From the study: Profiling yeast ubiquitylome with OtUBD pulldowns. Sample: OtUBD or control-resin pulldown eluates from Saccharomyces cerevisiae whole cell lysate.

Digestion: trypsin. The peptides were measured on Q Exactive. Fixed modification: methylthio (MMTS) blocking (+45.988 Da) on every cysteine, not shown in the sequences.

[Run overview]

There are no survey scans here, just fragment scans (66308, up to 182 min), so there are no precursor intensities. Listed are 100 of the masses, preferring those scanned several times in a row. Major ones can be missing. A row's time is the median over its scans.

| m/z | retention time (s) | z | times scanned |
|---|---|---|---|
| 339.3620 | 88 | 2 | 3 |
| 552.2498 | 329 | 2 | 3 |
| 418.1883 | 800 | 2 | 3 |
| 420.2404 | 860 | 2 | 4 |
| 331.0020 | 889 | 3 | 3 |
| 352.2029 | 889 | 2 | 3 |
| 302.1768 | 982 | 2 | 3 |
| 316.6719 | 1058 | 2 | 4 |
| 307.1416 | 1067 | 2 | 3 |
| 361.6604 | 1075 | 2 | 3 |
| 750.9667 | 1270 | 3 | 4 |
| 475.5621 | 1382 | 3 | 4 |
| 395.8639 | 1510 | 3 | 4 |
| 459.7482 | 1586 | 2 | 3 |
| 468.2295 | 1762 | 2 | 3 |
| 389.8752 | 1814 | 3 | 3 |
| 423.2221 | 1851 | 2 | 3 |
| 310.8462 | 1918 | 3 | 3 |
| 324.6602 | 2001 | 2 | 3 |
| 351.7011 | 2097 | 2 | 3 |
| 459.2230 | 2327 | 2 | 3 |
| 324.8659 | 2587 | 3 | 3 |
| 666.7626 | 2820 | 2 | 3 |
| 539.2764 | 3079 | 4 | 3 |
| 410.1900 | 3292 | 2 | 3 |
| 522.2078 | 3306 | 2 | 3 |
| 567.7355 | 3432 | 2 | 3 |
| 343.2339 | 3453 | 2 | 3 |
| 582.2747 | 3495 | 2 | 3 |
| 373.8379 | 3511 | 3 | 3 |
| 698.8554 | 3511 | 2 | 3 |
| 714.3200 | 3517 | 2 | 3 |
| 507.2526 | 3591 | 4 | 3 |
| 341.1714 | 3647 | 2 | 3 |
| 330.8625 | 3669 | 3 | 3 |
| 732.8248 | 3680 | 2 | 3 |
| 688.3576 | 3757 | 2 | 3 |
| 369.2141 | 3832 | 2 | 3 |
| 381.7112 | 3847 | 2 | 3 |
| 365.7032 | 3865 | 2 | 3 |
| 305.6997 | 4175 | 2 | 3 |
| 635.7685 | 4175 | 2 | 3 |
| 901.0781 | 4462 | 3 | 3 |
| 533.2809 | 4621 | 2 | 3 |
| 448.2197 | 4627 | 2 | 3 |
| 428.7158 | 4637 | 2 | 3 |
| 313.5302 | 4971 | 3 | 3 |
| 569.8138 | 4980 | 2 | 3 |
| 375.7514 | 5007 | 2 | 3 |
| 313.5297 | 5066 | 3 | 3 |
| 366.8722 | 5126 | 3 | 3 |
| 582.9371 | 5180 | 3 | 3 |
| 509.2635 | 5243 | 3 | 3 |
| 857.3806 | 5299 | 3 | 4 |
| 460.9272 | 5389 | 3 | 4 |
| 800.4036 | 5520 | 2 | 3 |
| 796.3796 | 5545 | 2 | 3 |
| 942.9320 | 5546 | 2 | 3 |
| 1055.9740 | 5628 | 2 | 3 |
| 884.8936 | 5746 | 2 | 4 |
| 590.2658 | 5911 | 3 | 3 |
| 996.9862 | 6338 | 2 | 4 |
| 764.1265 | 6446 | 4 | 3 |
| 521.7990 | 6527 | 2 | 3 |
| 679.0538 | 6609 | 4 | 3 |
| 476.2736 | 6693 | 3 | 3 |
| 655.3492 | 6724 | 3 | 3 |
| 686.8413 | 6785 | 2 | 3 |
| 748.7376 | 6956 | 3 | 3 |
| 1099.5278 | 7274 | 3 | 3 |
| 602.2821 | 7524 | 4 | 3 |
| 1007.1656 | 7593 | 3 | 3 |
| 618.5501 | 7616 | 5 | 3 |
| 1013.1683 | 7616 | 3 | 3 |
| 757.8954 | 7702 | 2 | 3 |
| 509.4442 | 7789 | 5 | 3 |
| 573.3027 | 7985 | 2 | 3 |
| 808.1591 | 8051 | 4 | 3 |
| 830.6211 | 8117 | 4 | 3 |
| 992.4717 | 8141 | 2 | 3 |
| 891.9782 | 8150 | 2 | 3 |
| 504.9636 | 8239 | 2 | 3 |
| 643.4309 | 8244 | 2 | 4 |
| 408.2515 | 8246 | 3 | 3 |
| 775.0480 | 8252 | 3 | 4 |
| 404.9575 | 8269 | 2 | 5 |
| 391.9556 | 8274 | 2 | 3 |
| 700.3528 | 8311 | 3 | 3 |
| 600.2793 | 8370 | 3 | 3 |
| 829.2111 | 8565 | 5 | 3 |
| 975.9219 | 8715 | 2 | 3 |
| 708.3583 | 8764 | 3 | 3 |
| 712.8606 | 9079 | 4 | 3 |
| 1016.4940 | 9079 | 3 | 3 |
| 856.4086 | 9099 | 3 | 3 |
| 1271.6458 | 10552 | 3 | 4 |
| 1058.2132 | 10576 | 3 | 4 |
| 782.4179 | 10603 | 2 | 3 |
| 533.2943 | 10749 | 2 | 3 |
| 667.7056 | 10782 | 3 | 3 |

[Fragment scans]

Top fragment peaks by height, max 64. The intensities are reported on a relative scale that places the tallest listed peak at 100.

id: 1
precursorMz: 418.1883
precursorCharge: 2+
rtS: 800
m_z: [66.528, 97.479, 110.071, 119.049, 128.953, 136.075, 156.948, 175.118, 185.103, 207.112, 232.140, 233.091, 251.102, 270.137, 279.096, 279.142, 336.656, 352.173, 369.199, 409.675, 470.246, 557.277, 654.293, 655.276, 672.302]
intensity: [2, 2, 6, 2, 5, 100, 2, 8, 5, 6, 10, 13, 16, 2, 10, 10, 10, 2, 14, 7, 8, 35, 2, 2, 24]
First choice: YDSTHGR (0.99)
Source protein: Glyceraldehyde-3-phosphate dehydrogenase 3 (TDH3, P00359) (or a close relative)
Ion assignments: 136.075 is immonium Y | 557.277 is y(5) | 672.302 is y(6) | 251.102 is a(2) | 369.199 is y(3) | 279.142 is y(5)^2 | 279.096 is b(2) | 336.656 is y(6)^2 | 232.140 is y(2) | 470.246 is y(4) | 175.118 is y(1) | 409.675 is prec-NH3^2 | 110.071 is immonium H | 655.276 is y(6)-NH3 | 270.137 is y(5)-H2O^2 | 654.293 is y(6)-H2O | 352.173 is y(3)-NH3

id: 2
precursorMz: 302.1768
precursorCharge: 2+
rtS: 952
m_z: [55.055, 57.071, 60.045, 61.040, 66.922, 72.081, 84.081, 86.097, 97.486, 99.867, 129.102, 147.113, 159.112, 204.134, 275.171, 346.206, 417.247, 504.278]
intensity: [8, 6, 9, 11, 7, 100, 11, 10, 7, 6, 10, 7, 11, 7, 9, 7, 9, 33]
First choice: VSAAAGK (0.99)
Source protein: Small ribosomal subunit protein uS17A (RPS11A, P0CX47)
Ion assignments: 72.081 is immonium V | 504.278 is y(6) | 84.081 is immonium K-NH3 | 159.112 is a(2) | 129.102 is y(1)-H2O | 417.247 is y(5) | 275.171 is y(3) | 60.045 is immonium S | 204.134 is y(2) | 346.206 is y(4) | 147.113 is y(1)

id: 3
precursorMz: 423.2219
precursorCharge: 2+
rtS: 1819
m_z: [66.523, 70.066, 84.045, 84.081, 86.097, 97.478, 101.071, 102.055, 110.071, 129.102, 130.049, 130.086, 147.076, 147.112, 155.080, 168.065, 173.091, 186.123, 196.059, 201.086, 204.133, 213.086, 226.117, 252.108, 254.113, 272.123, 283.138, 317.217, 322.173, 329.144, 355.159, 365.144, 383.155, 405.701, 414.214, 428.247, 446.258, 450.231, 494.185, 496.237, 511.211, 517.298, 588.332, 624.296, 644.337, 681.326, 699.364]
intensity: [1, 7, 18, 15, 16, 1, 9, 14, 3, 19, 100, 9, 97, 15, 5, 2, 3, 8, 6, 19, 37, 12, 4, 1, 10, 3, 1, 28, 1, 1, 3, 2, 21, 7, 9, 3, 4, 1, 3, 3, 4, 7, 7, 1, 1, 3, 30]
First choice: EAAAVAEGK (0.90)
Source protein: Large ribosomal subunit protein eL8A (RPL8A, P17076)
Ion assignments: 204.133 is y(2) | 699.364 is y(8)-NH3 | 201.086 is b(2) | 129.102 is y(1)-H2O | 84.045 is immonium E-H2O | 147.112 is y(1) | 84.081 is immonium K-NH3 | 102.055 is a(1) | 254.113 is b(3)-H2O | 130.086 is y(1)-NH3 | 414.214 is prec-H2O^2 | 186.123 is y(2)-H2O | 681.326 is b(8)-H2O | 173.091 is a(2) | 272.123 is b(3) | 624.296 is b(7)-H2O

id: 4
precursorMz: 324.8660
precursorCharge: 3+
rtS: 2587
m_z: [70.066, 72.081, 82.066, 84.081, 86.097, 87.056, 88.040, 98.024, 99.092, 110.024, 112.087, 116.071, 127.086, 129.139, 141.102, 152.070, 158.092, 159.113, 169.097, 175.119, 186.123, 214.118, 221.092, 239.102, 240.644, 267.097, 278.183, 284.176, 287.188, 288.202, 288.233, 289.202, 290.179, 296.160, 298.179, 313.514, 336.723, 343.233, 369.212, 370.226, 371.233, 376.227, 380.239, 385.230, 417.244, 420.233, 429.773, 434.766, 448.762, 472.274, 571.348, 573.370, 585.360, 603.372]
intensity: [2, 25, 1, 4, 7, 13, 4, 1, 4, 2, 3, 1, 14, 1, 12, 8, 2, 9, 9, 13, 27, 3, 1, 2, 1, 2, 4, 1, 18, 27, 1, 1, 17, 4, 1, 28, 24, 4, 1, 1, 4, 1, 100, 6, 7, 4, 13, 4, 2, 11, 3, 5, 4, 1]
First choice: NVSVK[Dimethyl]EIR (0.90)
Source protein: Elongation factor 1-alpha (TEF1, P02994)
Ion assignments: 380.239 is y(6)^2 | 288.202 is y(2) | 186.123 is a(2) | 72.081 is immonium V | 336.723 is y(5)^2 | 287.188 is y(4)^2 | 175.119 is y(1) | 429.773 is y(7)^2 | 87.056 is a(1) | 472.274 is internal SVK[Dimethyl]E | 86.097 is immonium L/I | 417.244 is y(3) | 573.370 is y(4) | 343.233 is internal SVK[Dimethyl] | 278.183 is y(4)-H2O^2 | 371.233 is y(6)-H2O^2 | 112.087 is immonium R-NH3 | 214.118 is b(2) | 158.092 is y(1)-NH3

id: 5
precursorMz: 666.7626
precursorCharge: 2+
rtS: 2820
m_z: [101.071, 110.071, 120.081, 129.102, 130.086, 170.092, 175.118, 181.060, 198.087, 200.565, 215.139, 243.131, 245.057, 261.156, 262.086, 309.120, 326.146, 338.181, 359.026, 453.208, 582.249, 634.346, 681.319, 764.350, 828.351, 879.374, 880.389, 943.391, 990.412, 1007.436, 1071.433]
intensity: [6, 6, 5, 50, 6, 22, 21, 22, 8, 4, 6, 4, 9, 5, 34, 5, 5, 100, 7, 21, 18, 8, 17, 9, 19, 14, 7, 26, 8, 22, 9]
First choice: NM[Oxidation]QDM[Oxidation]VEDYR (0.99)
Source protein: Keratin, type II cytoskeletal 1 (KRT1, P04264, Homo sapiens) (or a close relative), a common contaminant
Ion assignments: 338.181 is y(2) | 262.086 is b(2) | 943.391 is y(7) | 1007.436 is y(8)-CH4SO | 453.208 is y(3) | 175.118 is y(1) | 828.351 is y(6) | 582.249 is y(4) | 681.319 is y(5) | 764.350 is y(6)-CH4SO | 1071.433 is y(8) | 245.057 is b(2)-NH3 | 198.087 is b(2)-CH4SO | 101.071 is immonium Q | 326.146 is b(3)-CH4SO

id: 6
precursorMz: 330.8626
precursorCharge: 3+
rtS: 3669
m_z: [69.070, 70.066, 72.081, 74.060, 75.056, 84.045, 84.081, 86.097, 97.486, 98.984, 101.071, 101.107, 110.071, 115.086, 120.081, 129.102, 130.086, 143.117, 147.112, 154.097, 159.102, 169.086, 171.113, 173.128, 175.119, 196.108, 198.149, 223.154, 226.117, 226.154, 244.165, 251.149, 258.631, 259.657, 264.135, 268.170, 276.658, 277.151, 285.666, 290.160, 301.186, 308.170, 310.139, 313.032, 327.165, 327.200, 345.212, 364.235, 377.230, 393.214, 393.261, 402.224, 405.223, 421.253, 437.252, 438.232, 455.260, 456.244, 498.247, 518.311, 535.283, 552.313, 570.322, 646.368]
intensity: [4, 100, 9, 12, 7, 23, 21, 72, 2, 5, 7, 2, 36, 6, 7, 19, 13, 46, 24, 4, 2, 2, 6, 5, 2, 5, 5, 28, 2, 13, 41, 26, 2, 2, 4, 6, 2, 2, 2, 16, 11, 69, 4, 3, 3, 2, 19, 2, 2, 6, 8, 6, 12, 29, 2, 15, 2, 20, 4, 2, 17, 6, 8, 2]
First choice: GIHIPQTPK (0.99)
Source protein: Pleiotropic ABC efflux transporter of multiple drugs (PDR5, P33302)
Ion assignments: 70.066 is immonium P | 86.097 is immonium L/I | 308.170 is b(3) | 143.117 is a(2) | 244.165 is y(2) | 110.071 is immonium H | 421.253 is b(4) | 223.154 is internal IH-CO | 251.149 is internal IH | 147.112 is y(1) | 84.045 is immonium Q-NH3 | 84.081 is immonium K-NH3 | 456.244 is y(4)-NH3 | 345.212 is y(3) | 129.102 is y(1)-H2O | 290.160 is b(3)-H2O | 226.154 is y(2)-H2O | 130.086 is y(1)-NH3 | 74.060 is y(1)^2 | 570.322 is y(5) | 393.261 is a(4) | 101.071 is immonium Q | 402.224 is y(7)-NH3^2 | 171.113 is b(2) | 552.313 is y(5)-H2O | 327.165 is internal PQT | 364.235 is internal IHI | 101.107 is immonium K | 259.657 is b(5)^2 | 285.666 is y(5)^2 | 455.260 is y(4)-H2O | 646.368 is b(6) | 277.151 is y(5)-NH3^2 | 226.117 is internal PQ | 327.200 is y(3)-H2O | 518.311 is b(5) | 276.658 is y(5)-H2O^2

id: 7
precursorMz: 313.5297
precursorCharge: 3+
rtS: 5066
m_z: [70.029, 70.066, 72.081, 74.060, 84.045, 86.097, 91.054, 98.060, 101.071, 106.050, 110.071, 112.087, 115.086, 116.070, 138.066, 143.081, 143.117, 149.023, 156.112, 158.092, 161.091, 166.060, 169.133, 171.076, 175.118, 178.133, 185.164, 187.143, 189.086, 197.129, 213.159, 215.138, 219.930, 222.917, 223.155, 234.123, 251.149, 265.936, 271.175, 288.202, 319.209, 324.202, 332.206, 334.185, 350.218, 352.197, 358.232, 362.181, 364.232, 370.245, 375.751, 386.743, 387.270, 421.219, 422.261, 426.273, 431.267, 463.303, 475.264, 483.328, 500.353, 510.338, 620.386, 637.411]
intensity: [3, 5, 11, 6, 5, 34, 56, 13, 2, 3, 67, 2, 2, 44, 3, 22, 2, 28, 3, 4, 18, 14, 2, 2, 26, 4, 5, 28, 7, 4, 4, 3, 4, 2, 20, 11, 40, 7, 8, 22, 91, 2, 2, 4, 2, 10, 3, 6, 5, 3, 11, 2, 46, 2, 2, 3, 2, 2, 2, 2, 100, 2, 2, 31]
First choice: STLHLVLR (0.99)
Source protein: Ubiquitin-ribosomal protein eL40A fusion protein (RPL40A, P0CH08) (or a close relative)
Ion assignments: 500.353 is y(4) | 319.209 is y(5)^2 | 110.071 is immonium H | 387.270 is y(3) | 251.149 is internal LH | 86.097 is immonium L/I | 637.411 is y(5) | 187.143 is internal TL-CO | 175.118 is y(1) | 288.202 is y(2) | 223.155 is internal LH-CO | 161.091 is a(2) | 375.751 is y(6)^2 | 72.081 is immonium V | 352.197 is internal TLH | 271.175 is y(2)-NH3 | 189.086 is b(2) | 74.060 is immonium T | 364.232 is internal LHL | 185.164 is internal LV-CO | 213.159 is internal LV | 334.185 is internal TLH-H2O | 158.092 is y(1)-NH3 | 197.129 is internal TL-H2O | 426.273 is y(7)^2 | 370.245 is y(3)-NH3 | 215.138 is internal TL | 463.303 is internal LHLV | 350.218 is internal HLV | 483.328 is y(4)-NH3 | 112.087 is immonium R-NH3 | 171.076 is b(2)-H2O | 620.386 is y(5)-NH3 | 421.219 is b(4)-H2O

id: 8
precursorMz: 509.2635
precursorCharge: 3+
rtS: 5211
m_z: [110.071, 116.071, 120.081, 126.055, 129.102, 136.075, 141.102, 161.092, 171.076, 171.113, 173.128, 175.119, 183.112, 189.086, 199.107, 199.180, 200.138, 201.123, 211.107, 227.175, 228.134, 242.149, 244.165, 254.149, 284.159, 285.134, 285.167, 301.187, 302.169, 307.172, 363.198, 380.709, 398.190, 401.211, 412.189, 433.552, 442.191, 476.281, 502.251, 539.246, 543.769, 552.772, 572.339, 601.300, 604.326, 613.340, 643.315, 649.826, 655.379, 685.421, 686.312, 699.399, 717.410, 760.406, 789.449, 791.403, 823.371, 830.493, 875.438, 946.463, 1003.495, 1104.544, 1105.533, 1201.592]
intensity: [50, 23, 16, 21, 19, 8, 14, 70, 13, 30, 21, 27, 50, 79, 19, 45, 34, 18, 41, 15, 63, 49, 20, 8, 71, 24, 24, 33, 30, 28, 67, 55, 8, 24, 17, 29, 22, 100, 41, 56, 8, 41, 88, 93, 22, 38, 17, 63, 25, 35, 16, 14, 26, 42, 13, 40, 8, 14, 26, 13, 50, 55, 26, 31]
First choice: INPPTGADFHITSR (0.99)
Source protein: Protein MRH1 (MRH1, Q12117) (or a close relative)
Ion assignments: 476.281 is y(4) | 601.300 is y(11)^2 | 189.086 is internal TS | 284.159 is internal ITS-H2O | 161.092 is internal TS-CO | 363.198 is y(3) | 228.134 is b(2) | 649.826 is y(12)^2 | 539.246 is internal PPTGAD | 380.709 is y(6)^2 | 1104.544 is y(10) | 1003.495 is y(9) | 110.071 is immonium H | 760.406 is y(6) | 211.107 is b(2)-NH3 | 502.251 is y(9)^2 | 552.772 is y(10)^2 | 613.340 is y(5) | 200.138 is a(2) | 1201.592 is y(11) | 302.169 is internal ITS | 171.113 is internal PT-CO | 433.552 is y(12)^3 | 307.172 is y(5)^2 | 175.119 is y(1) | 875.438 is y(7) | 285.134 is internal FH | 442.191 is internal PTGAD | 199.107 is internal PT | 120.081 is immonium F | 171.076 is internal TS-H2O | 946.463 is y(8) | 543.769 is y(10)-H2O^2

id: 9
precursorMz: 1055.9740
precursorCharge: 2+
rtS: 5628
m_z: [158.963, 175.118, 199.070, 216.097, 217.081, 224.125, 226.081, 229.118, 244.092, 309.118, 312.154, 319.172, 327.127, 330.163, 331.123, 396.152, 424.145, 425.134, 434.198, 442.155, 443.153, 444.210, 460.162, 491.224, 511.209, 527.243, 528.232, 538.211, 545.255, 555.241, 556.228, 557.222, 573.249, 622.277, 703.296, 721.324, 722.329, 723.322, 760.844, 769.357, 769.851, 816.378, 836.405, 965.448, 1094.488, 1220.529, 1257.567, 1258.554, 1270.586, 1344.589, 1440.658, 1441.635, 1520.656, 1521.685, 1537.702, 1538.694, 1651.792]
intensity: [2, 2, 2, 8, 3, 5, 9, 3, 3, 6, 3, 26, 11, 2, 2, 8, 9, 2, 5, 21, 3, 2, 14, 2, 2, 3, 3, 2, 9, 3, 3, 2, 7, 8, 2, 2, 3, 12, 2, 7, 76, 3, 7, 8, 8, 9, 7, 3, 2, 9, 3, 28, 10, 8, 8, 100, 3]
First choice: ENTDLPPSYEEITSTN[Deamidated]GSR (0.99)
Source protein: Protein PAL1 (PAL1, Q05518)
Ion assignments: 1538.694 is y(14) | 769.851 is y(14)^2 | 1441.635 is y(13) | 319.172 is y(3) | 442.155 is b(4)-H2O | 460.162 is b(4) | 723.322 is y(7) | 327.127 is b(3)-H2O | 545.255 is a(5) | 1344.589 is y(12) | 226.081 is b(2)-H2O | 965.448 is y(9) | 622.277 is y(6) | 1094.488 is y(10) | 216.097 is a(2) | 836.405 is y(8) | 573.249 is b(5) | 1257.567 is y(11) | 434.198 is y(4) | 217.081 is internal TD | 555.241 is b(5)-H2O | 244.092 is b(2) | 556.228 is b(5)-NH3 | 229.118 is internal DL | 312.154 is internal TDL-H2O | 199.070 is internal TD-H2O | 760.844 is y(14)-H2O^2 | 721.324 is y(13)^2 | 331.123 is internal NTD | 703.296 is internal PPSYEE | 175.118 is y(1) | 330.163 is internal TDL | 444.210 is internal NTDL

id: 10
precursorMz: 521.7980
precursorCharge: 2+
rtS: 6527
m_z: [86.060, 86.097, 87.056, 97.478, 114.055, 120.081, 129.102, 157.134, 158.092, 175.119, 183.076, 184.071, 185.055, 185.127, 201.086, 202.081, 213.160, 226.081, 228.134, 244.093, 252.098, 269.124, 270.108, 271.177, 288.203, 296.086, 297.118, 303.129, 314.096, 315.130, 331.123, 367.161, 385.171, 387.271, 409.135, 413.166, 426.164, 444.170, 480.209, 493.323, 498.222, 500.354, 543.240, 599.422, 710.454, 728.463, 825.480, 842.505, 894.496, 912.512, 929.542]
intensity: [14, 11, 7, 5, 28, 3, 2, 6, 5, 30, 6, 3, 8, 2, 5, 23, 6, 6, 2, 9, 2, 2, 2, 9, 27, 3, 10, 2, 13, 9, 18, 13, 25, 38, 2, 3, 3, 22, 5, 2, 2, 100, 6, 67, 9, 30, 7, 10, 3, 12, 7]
First choice: [Acetyl]-ASNEVLVLR (0.99)
Source protein: Small ribosomal subunit protein RACK1 (ASC1, P38011)
Ion assignments: 500.354 is y(4) | 599.422 is y(5) | 387.271 is y(3) | 728.463 is y(6) | 175.119 is y(1) | 114.055 is b(1) | 288.203 is y(2) | 202.081 is internal SN | 444.170 is b(4) | 331.123 is internal SNE | 86.060 is a(1) | 912.512 is y(8)-NH3 | 86.097 is immonium L/I | 842.505 is y(7) | 297.118 is b(3)-H2O | 271.177 is y(2)-NH3 | 315.130 is b(3) | 244.093 is internal NE | 710.454 is y(6)-H2O | 929.542 is y(8) | 825.480 is y(7)-NH3 | 87.056 is immonium N | 226.081 is internal NE-H2O | 543.240 is b(5) | 183.076 is b(2)-H2O | 213.160 is internal VL | 158.092 is y(1)-NH3 | 201.086 is b(2) | 184.071 is internal SN-H2O | 426.164 is b(4)-H2O

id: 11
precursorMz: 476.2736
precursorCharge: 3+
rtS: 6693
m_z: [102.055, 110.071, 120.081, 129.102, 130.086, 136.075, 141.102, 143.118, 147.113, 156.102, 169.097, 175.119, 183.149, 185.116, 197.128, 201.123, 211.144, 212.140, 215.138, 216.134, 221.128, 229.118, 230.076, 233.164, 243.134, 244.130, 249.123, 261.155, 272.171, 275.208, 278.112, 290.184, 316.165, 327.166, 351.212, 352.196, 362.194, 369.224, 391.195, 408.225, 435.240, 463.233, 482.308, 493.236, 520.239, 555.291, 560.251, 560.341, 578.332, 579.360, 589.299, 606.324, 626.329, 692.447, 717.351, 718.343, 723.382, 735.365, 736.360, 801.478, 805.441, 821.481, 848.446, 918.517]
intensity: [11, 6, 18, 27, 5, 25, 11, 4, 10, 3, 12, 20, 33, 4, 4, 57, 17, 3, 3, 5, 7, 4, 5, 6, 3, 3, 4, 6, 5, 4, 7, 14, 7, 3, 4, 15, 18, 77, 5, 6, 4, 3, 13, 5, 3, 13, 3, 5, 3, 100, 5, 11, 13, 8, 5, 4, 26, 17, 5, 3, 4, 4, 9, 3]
First choice: SKYNIELPLPPR (0.99)
Source protein: 26S proteasome regulatory subunit 7 homolog (RPT1, P33299)
Ion assignments: 579.360 is y(5) | 369.224 is y(3) | 183.149 is internal LP-CO | 136.075 is immonium Y | 175.119 is y(1) | 211.144 is internal LP | 735.365 is b(6) | 352.196 is y(3)-NH3 | 290.184 is y(5)^2 | 482.308 is y(4) | 606.324 is b(5) | 102.055 is immonium E | 848.446 is b(7) | 692.447 is y(6) | 278.112 is internal YN | 216.134 is b(2) | 493.236 is b(4) | 391.195 is internal YNI | 589.299 is b(5)-NH3 | 717.351 is b(6)-H2O | 272.171 is y(2) | 351.212 is y(3)-H2O | 185.116 is y(3)^2 | 821.481 is y(7) | 718.343 is b(6)-NH3 | 520.239 is internal YNIE | 243.134 is internal IE | 215.138 is internal IE-CO | 578.332 is a(5)

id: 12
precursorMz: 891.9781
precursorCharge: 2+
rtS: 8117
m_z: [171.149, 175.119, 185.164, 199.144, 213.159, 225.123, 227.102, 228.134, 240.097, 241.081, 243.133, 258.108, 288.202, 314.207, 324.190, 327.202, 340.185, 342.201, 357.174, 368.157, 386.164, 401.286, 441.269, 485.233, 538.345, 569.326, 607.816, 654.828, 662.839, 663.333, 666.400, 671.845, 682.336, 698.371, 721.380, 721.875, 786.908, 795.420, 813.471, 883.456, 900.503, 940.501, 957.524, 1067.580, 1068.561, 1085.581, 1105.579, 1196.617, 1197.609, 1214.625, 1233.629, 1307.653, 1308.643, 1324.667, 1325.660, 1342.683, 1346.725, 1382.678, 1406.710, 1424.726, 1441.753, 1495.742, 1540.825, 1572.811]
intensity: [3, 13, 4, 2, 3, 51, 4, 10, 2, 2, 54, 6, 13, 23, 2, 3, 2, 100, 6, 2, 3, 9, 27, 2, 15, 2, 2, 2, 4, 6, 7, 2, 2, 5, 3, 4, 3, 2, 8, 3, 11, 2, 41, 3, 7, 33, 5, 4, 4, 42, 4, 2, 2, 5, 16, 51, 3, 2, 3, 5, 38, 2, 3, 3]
First choice: [Acetyl]-SLVVQEQGSFQHILR (0.99)
Source protein: Small ribosomal subunit protein uS13A (RPS18A, P0CX55)
Ion assignments: 342.201 is b(3) | 243.133 is b(2) | 225.123 is b(2)-H2O | 1342.683 is y(11) | 1214.625 is y(10) | 957.524 is y(8) | 1441.753 is y(12) | 1085.581 is y(9) | 441.269 is b(4) | 314.207 is a(3) | 1325.660 is y(11)-NH3 | 538.345 is y(4) | 288.202 is y(2) | 175.119 is y(1) | 900.503 is y(7) | 228.134 is internal VQ | 401.286 is y(3) | 813.471 is y(6) | 1068.561 is y(9)-NH3 | 666.400 is y(5) | 258.108 is internal QE | 663.333 is y(11)-NH3^2 | 357.174 is internal VQE | 1424.726 is y(12)-NH3 | 1324.667 is y(11)-H2O | 698.371 is b(6) | 1197.609 is y(10)-NH3 | 662.839 is y(11)-H2O^2 | 185.164 is internal LV-CO | 1196.617 is y(10)-H2O | 386.164 is internal QEQ | 171.149 is internal VV-CO | 213.159 is internal LV | 721.380 is y(12)^2 | 883.456 is b(8) | 327.202 is internal VVQ | 1540.825 is y(13) | 1067.580 is y(9)-H2O | 368.157 is internal QEQ-H2O | 607.816 is y(10)^2 | 671.845 is y(11)^2 | 199.144 is internal VV | 1382.678 is b(12) | 240.097 is internal QE-H2O | 940.501 is y(8)-NH3 | 485.233 is internal VQEQ | 324.190 is b(3)-H2O | 569.326 is b(5) | 1495.742 is b(13)

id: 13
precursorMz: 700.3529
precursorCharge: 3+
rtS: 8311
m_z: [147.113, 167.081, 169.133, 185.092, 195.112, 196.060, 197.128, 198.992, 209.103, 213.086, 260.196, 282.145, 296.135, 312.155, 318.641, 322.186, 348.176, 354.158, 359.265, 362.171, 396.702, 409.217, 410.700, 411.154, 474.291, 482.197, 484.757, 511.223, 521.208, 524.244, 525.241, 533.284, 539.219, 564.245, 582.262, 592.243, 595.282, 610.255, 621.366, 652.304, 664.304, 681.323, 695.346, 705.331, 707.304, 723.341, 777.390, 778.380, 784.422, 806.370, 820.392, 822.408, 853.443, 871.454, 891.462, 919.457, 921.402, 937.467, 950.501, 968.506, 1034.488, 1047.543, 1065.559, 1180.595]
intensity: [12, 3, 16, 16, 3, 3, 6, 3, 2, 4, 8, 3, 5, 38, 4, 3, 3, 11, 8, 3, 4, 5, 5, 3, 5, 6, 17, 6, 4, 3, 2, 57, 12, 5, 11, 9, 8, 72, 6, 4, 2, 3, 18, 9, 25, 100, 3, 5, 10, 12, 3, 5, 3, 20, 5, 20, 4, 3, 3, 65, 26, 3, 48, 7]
First choice: GAADSHAIPVDPPSYFDVLK (0.99)
Source protein: Arrestin-related trafficking adapter 6 (ALY1, P36117)
Ion assignments: 723.341 is b(8) | 610.255 is b(7) | 968.506 is y(8) | 533.284 is y(9)^2 | 1065.559 is y(9) | 312.155 is internal PVD | 1034.488 is b(11) | 707.304 is internal PPSYFD | 919.457 is b(10) | 871.454 is y(7) | 695.346 is a(8) | 484.757 is y(8)^2 | 169.133 is internal PV-CO | 185.092 is internal PS | 147.113 is y(1) | 539.219 is b(6) | 582.262 is a(7) | 784.422 is y(6) | 592.243 is b(7)-H2O | 705.331 is b(8)-H2O | 260.196 is y(2) | 359.265 is y(3) | 1180.595 is y(10) | 511.223 is a(6) | 197.128 is internal PV | 410.700 is b(9)^2 | 296.135 is internal SHA | 409.217 is internal SHAI | 474.291 is y(4) | 891.462 is a(10) | 213.086 is internal DP | 521.208 is b(6)-H2O | 950.501 is y(8)-H2O | 167.081 is internal PS-H2O | 322.186 is internal HAI | 282.145 is internal PPS | 1047.543 is y(9)-H2O | 362.171 is b(8)^2 | 820.392 is b(9) | 195.112 is internal PP | 853.443 is y(7)-H2O | 209.103 is internal HA

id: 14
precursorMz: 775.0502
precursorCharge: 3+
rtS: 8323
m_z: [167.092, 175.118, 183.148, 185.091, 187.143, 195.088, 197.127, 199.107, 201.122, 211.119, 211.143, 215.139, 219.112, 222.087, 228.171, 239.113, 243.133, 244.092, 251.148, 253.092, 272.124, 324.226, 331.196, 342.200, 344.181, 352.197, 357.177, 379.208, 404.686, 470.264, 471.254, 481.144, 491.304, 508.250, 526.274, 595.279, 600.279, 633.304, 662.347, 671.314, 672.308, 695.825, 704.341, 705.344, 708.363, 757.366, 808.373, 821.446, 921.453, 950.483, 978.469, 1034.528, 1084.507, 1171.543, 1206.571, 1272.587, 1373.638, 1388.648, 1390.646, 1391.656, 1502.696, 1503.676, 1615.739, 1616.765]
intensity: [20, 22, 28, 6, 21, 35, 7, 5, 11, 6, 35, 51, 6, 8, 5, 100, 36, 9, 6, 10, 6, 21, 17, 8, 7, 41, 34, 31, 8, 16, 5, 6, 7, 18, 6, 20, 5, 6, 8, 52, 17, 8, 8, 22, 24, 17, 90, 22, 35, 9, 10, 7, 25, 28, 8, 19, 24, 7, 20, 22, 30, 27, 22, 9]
First choice: THLQDLIETTSYIHYEGFR (0.99)
Source protein: Cell division control protein 10 (CDC10, P25342)
Ion assignments: 239.113 is b(2) | 808.373 is y(6) | 671.314 is y(5) | 215.139 is internal IE-CO | 352.197 is b(3) | 243.133 is internal IE | 921.453 is y(7) | 357.177 is internal LQD | 379.208 is y(3) | 1502.696 is y(12) | 1171.543 is y(9) | 1084.507 is y(8) | 1373.638 is y(11) | 708.363 is b(6) | 821.446 is b(7) | 175.118 is y(1) | 595.279 is b(5) | 1272.587 is y(10) | 508.250 is y(4) | 950.483 is b(8) | 244.092 is internal QD | 404.686 is y(6)^2 | 342.200 is internal DLI | 344.181 is internal IET | 1034.528 is b(9)-NH3 | 526.274 is b(9)^2 | 251.148 is internal HL | 211.119 is a(2)

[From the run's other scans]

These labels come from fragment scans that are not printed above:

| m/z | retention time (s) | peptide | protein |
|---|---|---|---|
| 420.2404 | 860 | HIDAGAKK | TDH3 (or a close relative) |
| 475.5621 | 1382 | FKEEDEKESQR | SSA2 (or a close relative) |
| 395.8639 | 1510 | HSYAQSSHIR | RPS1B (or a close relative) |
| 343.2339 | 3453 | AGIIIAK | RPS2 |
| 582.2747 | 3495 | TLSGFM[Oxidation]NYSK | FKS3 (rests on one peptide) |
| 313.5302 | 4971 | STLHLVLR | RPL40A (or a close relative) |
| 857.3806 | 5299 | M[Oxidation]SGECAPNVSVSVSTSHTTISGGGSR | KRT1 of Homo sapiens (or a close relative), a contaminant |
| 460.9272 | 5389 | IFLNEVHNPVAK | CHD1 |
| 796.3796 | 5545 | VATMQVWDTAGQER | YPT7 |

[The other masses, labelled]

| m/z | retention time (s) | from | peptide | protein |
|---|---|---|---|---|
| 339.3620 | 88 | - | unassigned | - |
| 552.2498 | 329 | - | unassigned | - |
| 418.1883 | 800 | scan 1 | YDSTHGR | TDH3 (or a close relative) |
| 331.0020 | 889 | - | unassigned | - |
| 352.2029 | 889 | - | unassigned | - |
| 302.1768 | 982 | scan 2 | VSAAAGK | RPS11A |
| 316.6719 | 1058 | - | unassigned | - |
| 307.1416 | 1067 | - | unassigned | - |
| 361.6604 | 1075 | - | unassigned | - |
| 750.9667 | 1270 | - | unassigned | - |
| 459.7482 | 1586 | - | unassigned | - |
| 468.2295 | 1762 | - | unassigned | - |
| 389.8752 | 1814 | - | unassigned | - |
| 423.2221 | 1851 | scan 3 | EAAAVAEGK | RPL8A |
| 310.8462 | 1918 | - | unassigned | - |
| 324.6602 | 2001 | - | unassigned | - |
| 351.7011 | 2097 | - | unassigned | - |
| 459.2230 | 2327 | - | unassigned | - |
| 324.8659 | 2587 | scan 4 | NVSVK[Dimethyl]EIR | TEF1 |
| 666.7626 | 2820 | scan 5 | NM[Oxidation]QDM[Oxidation]VEDYR | KRT1 of Homo sapiens (or a close relative), a contaminant |
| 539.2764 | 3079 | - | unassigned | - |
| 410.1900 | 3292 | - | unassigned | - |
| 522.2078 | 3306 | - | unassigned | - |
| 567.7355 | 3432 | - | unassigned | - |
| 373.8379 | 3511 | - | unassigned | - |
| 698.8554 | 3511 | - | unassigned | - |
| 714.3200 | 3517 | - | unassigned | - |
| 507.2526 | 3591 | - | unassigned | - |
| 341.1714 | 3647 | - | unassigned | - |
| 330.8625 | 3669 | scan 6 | GIHIPQTPK | PDR5 |
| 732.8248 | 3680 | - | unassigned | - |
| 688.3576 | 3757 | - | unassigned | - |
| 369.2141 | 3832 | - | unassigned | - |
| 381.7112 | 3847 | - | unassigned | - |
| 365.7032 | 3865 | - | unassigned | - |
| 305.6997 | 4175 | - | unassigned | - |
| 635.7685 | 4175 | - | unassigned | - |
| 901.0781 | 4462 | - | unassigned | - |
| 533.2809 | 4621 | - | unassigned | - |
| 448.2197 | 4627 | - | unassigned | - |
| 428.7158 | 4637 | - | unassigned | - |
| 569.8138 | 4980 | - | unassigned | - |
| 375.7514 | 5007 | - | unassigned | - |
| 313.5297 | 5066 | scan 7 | STLHLVLR | RPL40A (or a close relative) |
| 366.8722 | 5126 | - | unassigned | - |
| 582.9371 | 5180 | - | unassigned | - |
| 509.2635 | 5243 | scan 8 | INPPTGADFHITSR | MRH1 (or a close relative) |
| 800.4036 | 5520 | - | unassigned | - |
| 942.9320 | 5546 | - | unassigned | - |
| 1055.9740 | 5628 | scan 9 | ENTDLPPSYEEITSTN[Deamidated]GSR | PAL1 |
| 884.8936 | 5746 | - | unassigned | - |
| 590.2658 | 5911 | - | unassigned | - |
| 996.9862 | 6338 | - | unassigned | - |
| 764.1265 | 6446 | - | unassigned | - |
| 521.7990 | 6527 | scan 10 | [Acetyl]-ASNEVLVLR | ASC1 |
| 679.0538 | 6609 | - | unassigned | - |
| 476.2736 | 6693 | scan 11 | SKYNIELPLPPR | RPT1 |
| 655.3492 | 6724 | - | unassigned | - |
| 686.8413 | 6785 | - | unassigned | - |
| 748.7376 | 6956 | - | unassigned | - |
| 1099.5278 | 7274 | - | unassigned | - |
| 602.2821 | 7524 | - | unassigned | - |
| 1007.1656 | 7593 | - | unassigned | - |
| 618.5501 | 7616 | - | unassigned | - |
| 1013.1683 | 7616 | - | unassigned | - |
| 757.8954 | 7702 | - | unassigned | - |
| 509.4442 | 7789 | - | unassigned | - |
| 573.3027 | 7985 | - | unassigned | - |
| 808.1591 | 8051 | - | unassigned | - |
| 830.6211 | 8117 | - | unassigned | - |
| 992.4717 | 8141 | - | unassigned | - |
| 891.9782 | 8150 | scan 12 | [Acetyl]-SLVVQEQGSFQHILR | RPS18A |
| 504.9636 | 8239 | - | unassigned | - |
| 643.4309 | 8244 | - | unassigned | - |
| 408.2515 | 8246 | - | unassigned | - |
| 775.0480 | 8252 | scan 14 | THLQDLIETTSYIHYEGFR | CDC10 |
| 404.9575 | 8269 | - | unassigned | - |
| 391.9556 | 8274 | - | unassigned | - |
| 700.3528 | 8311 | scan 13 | GAADSHAIPVDPPSYFDVLK | ALY1 |
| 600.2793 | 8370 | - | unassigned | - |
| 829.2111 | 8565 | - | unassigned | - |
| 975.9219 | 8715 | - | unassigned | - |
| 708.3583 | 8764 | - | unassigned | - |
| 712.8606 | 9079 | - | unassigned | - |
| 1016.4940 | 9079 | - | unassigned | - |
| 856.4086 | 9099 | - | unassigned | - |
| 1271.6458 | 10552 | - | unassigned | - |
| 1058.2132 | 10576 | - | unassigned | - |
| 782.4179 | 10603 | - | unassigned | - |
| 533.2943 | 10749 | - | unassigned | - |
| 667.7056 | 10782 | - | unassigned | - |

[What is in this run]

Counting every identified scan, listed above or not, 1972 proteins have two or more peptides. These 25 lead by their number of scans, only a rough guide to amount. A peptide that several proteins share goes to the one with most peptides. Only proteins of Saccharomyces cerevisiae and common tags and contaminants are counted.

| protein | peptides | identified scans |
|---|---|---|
| Ubiquitin-ribosomal protein eL40A fusion protein (RPL40A, P0CH08) | 30 | 873 |
| Pyruvate kinase 1 (CDC19, P00549) | 73 | 581 |
| Glyceraldehyde-3-phosphate dehydrogenase 3 (TDH3, P00359) | 58 | 474 |
| Alcohol dehydrogenase 1 (ADH1, P00330) | 31 | 409 |
| Elongation factor 3A (YEF3, P16521) | 101 | 378 |
| Fructose-bisphosphate aldolase (FBA1, P14540) | 46 | 346 |
| Elongation factor 1-alpha (TEF1, P02994) | 45 | 249 |
| Multifunctional protein URA2 (URA2, P07259) | 124 | 234 |
| Heat shock protein SSA2 (SSA2, P10592) | 63 | 226 |
| Fatty acid synthase subunit alpha (FAS2, P19097) | 112 | 205 |
| Small ribosomal subunit protein uS3 (RPS3, P05750) | 35 | 204 |
| Fatty acid synthase subunit beta (FAS1, P07149) | 112 | 193 |
| Pyruvate decarboxylase isozyme 1 (PDC1, P06169) | 54 | 189 |
| Transposon Ty1-ER1 Gag-Pol polyprotein (TY1B-ER1, Q03612) (or a close relative) | 88 | 178 |
| Elongation factor 2 (EFT1, P32324) | 69 | 163 |
| Isoleucine--tRNA ligase, cytoplasmic (ILS1, P09436) | 81 | 160 |
| Acetyl-CoA carboxylase (ACC1, Q00955) | 109 | 155 |
| Plasma membrane ATPase 1 (PMA1, P05030) | 49 | 140 |
| V-type proton ATPase catalytic subunit A (VMA1, P17255) | 58 | 128 |
| V-type proton ATPase subunit B (VMA2, P16140) | 45 | 127 |
| Clathrin heavy chain (CHC1, P22137) | 84 | 121 |
| Glycine--tRNA ligase 1, mitochondrial (GRS1, P38088) | 57 | 119 |
| 1,3-beta-glucan synthase component FKS1 (FKS1, P38631) | 58 | 118 |
| [NU+] prion formation protein 1 (NEW1, Q08972) | 70 | 114 |
| Leucine--tRNA ligase, cytoplasmic (CDC60, P26637) | 61 | 114 |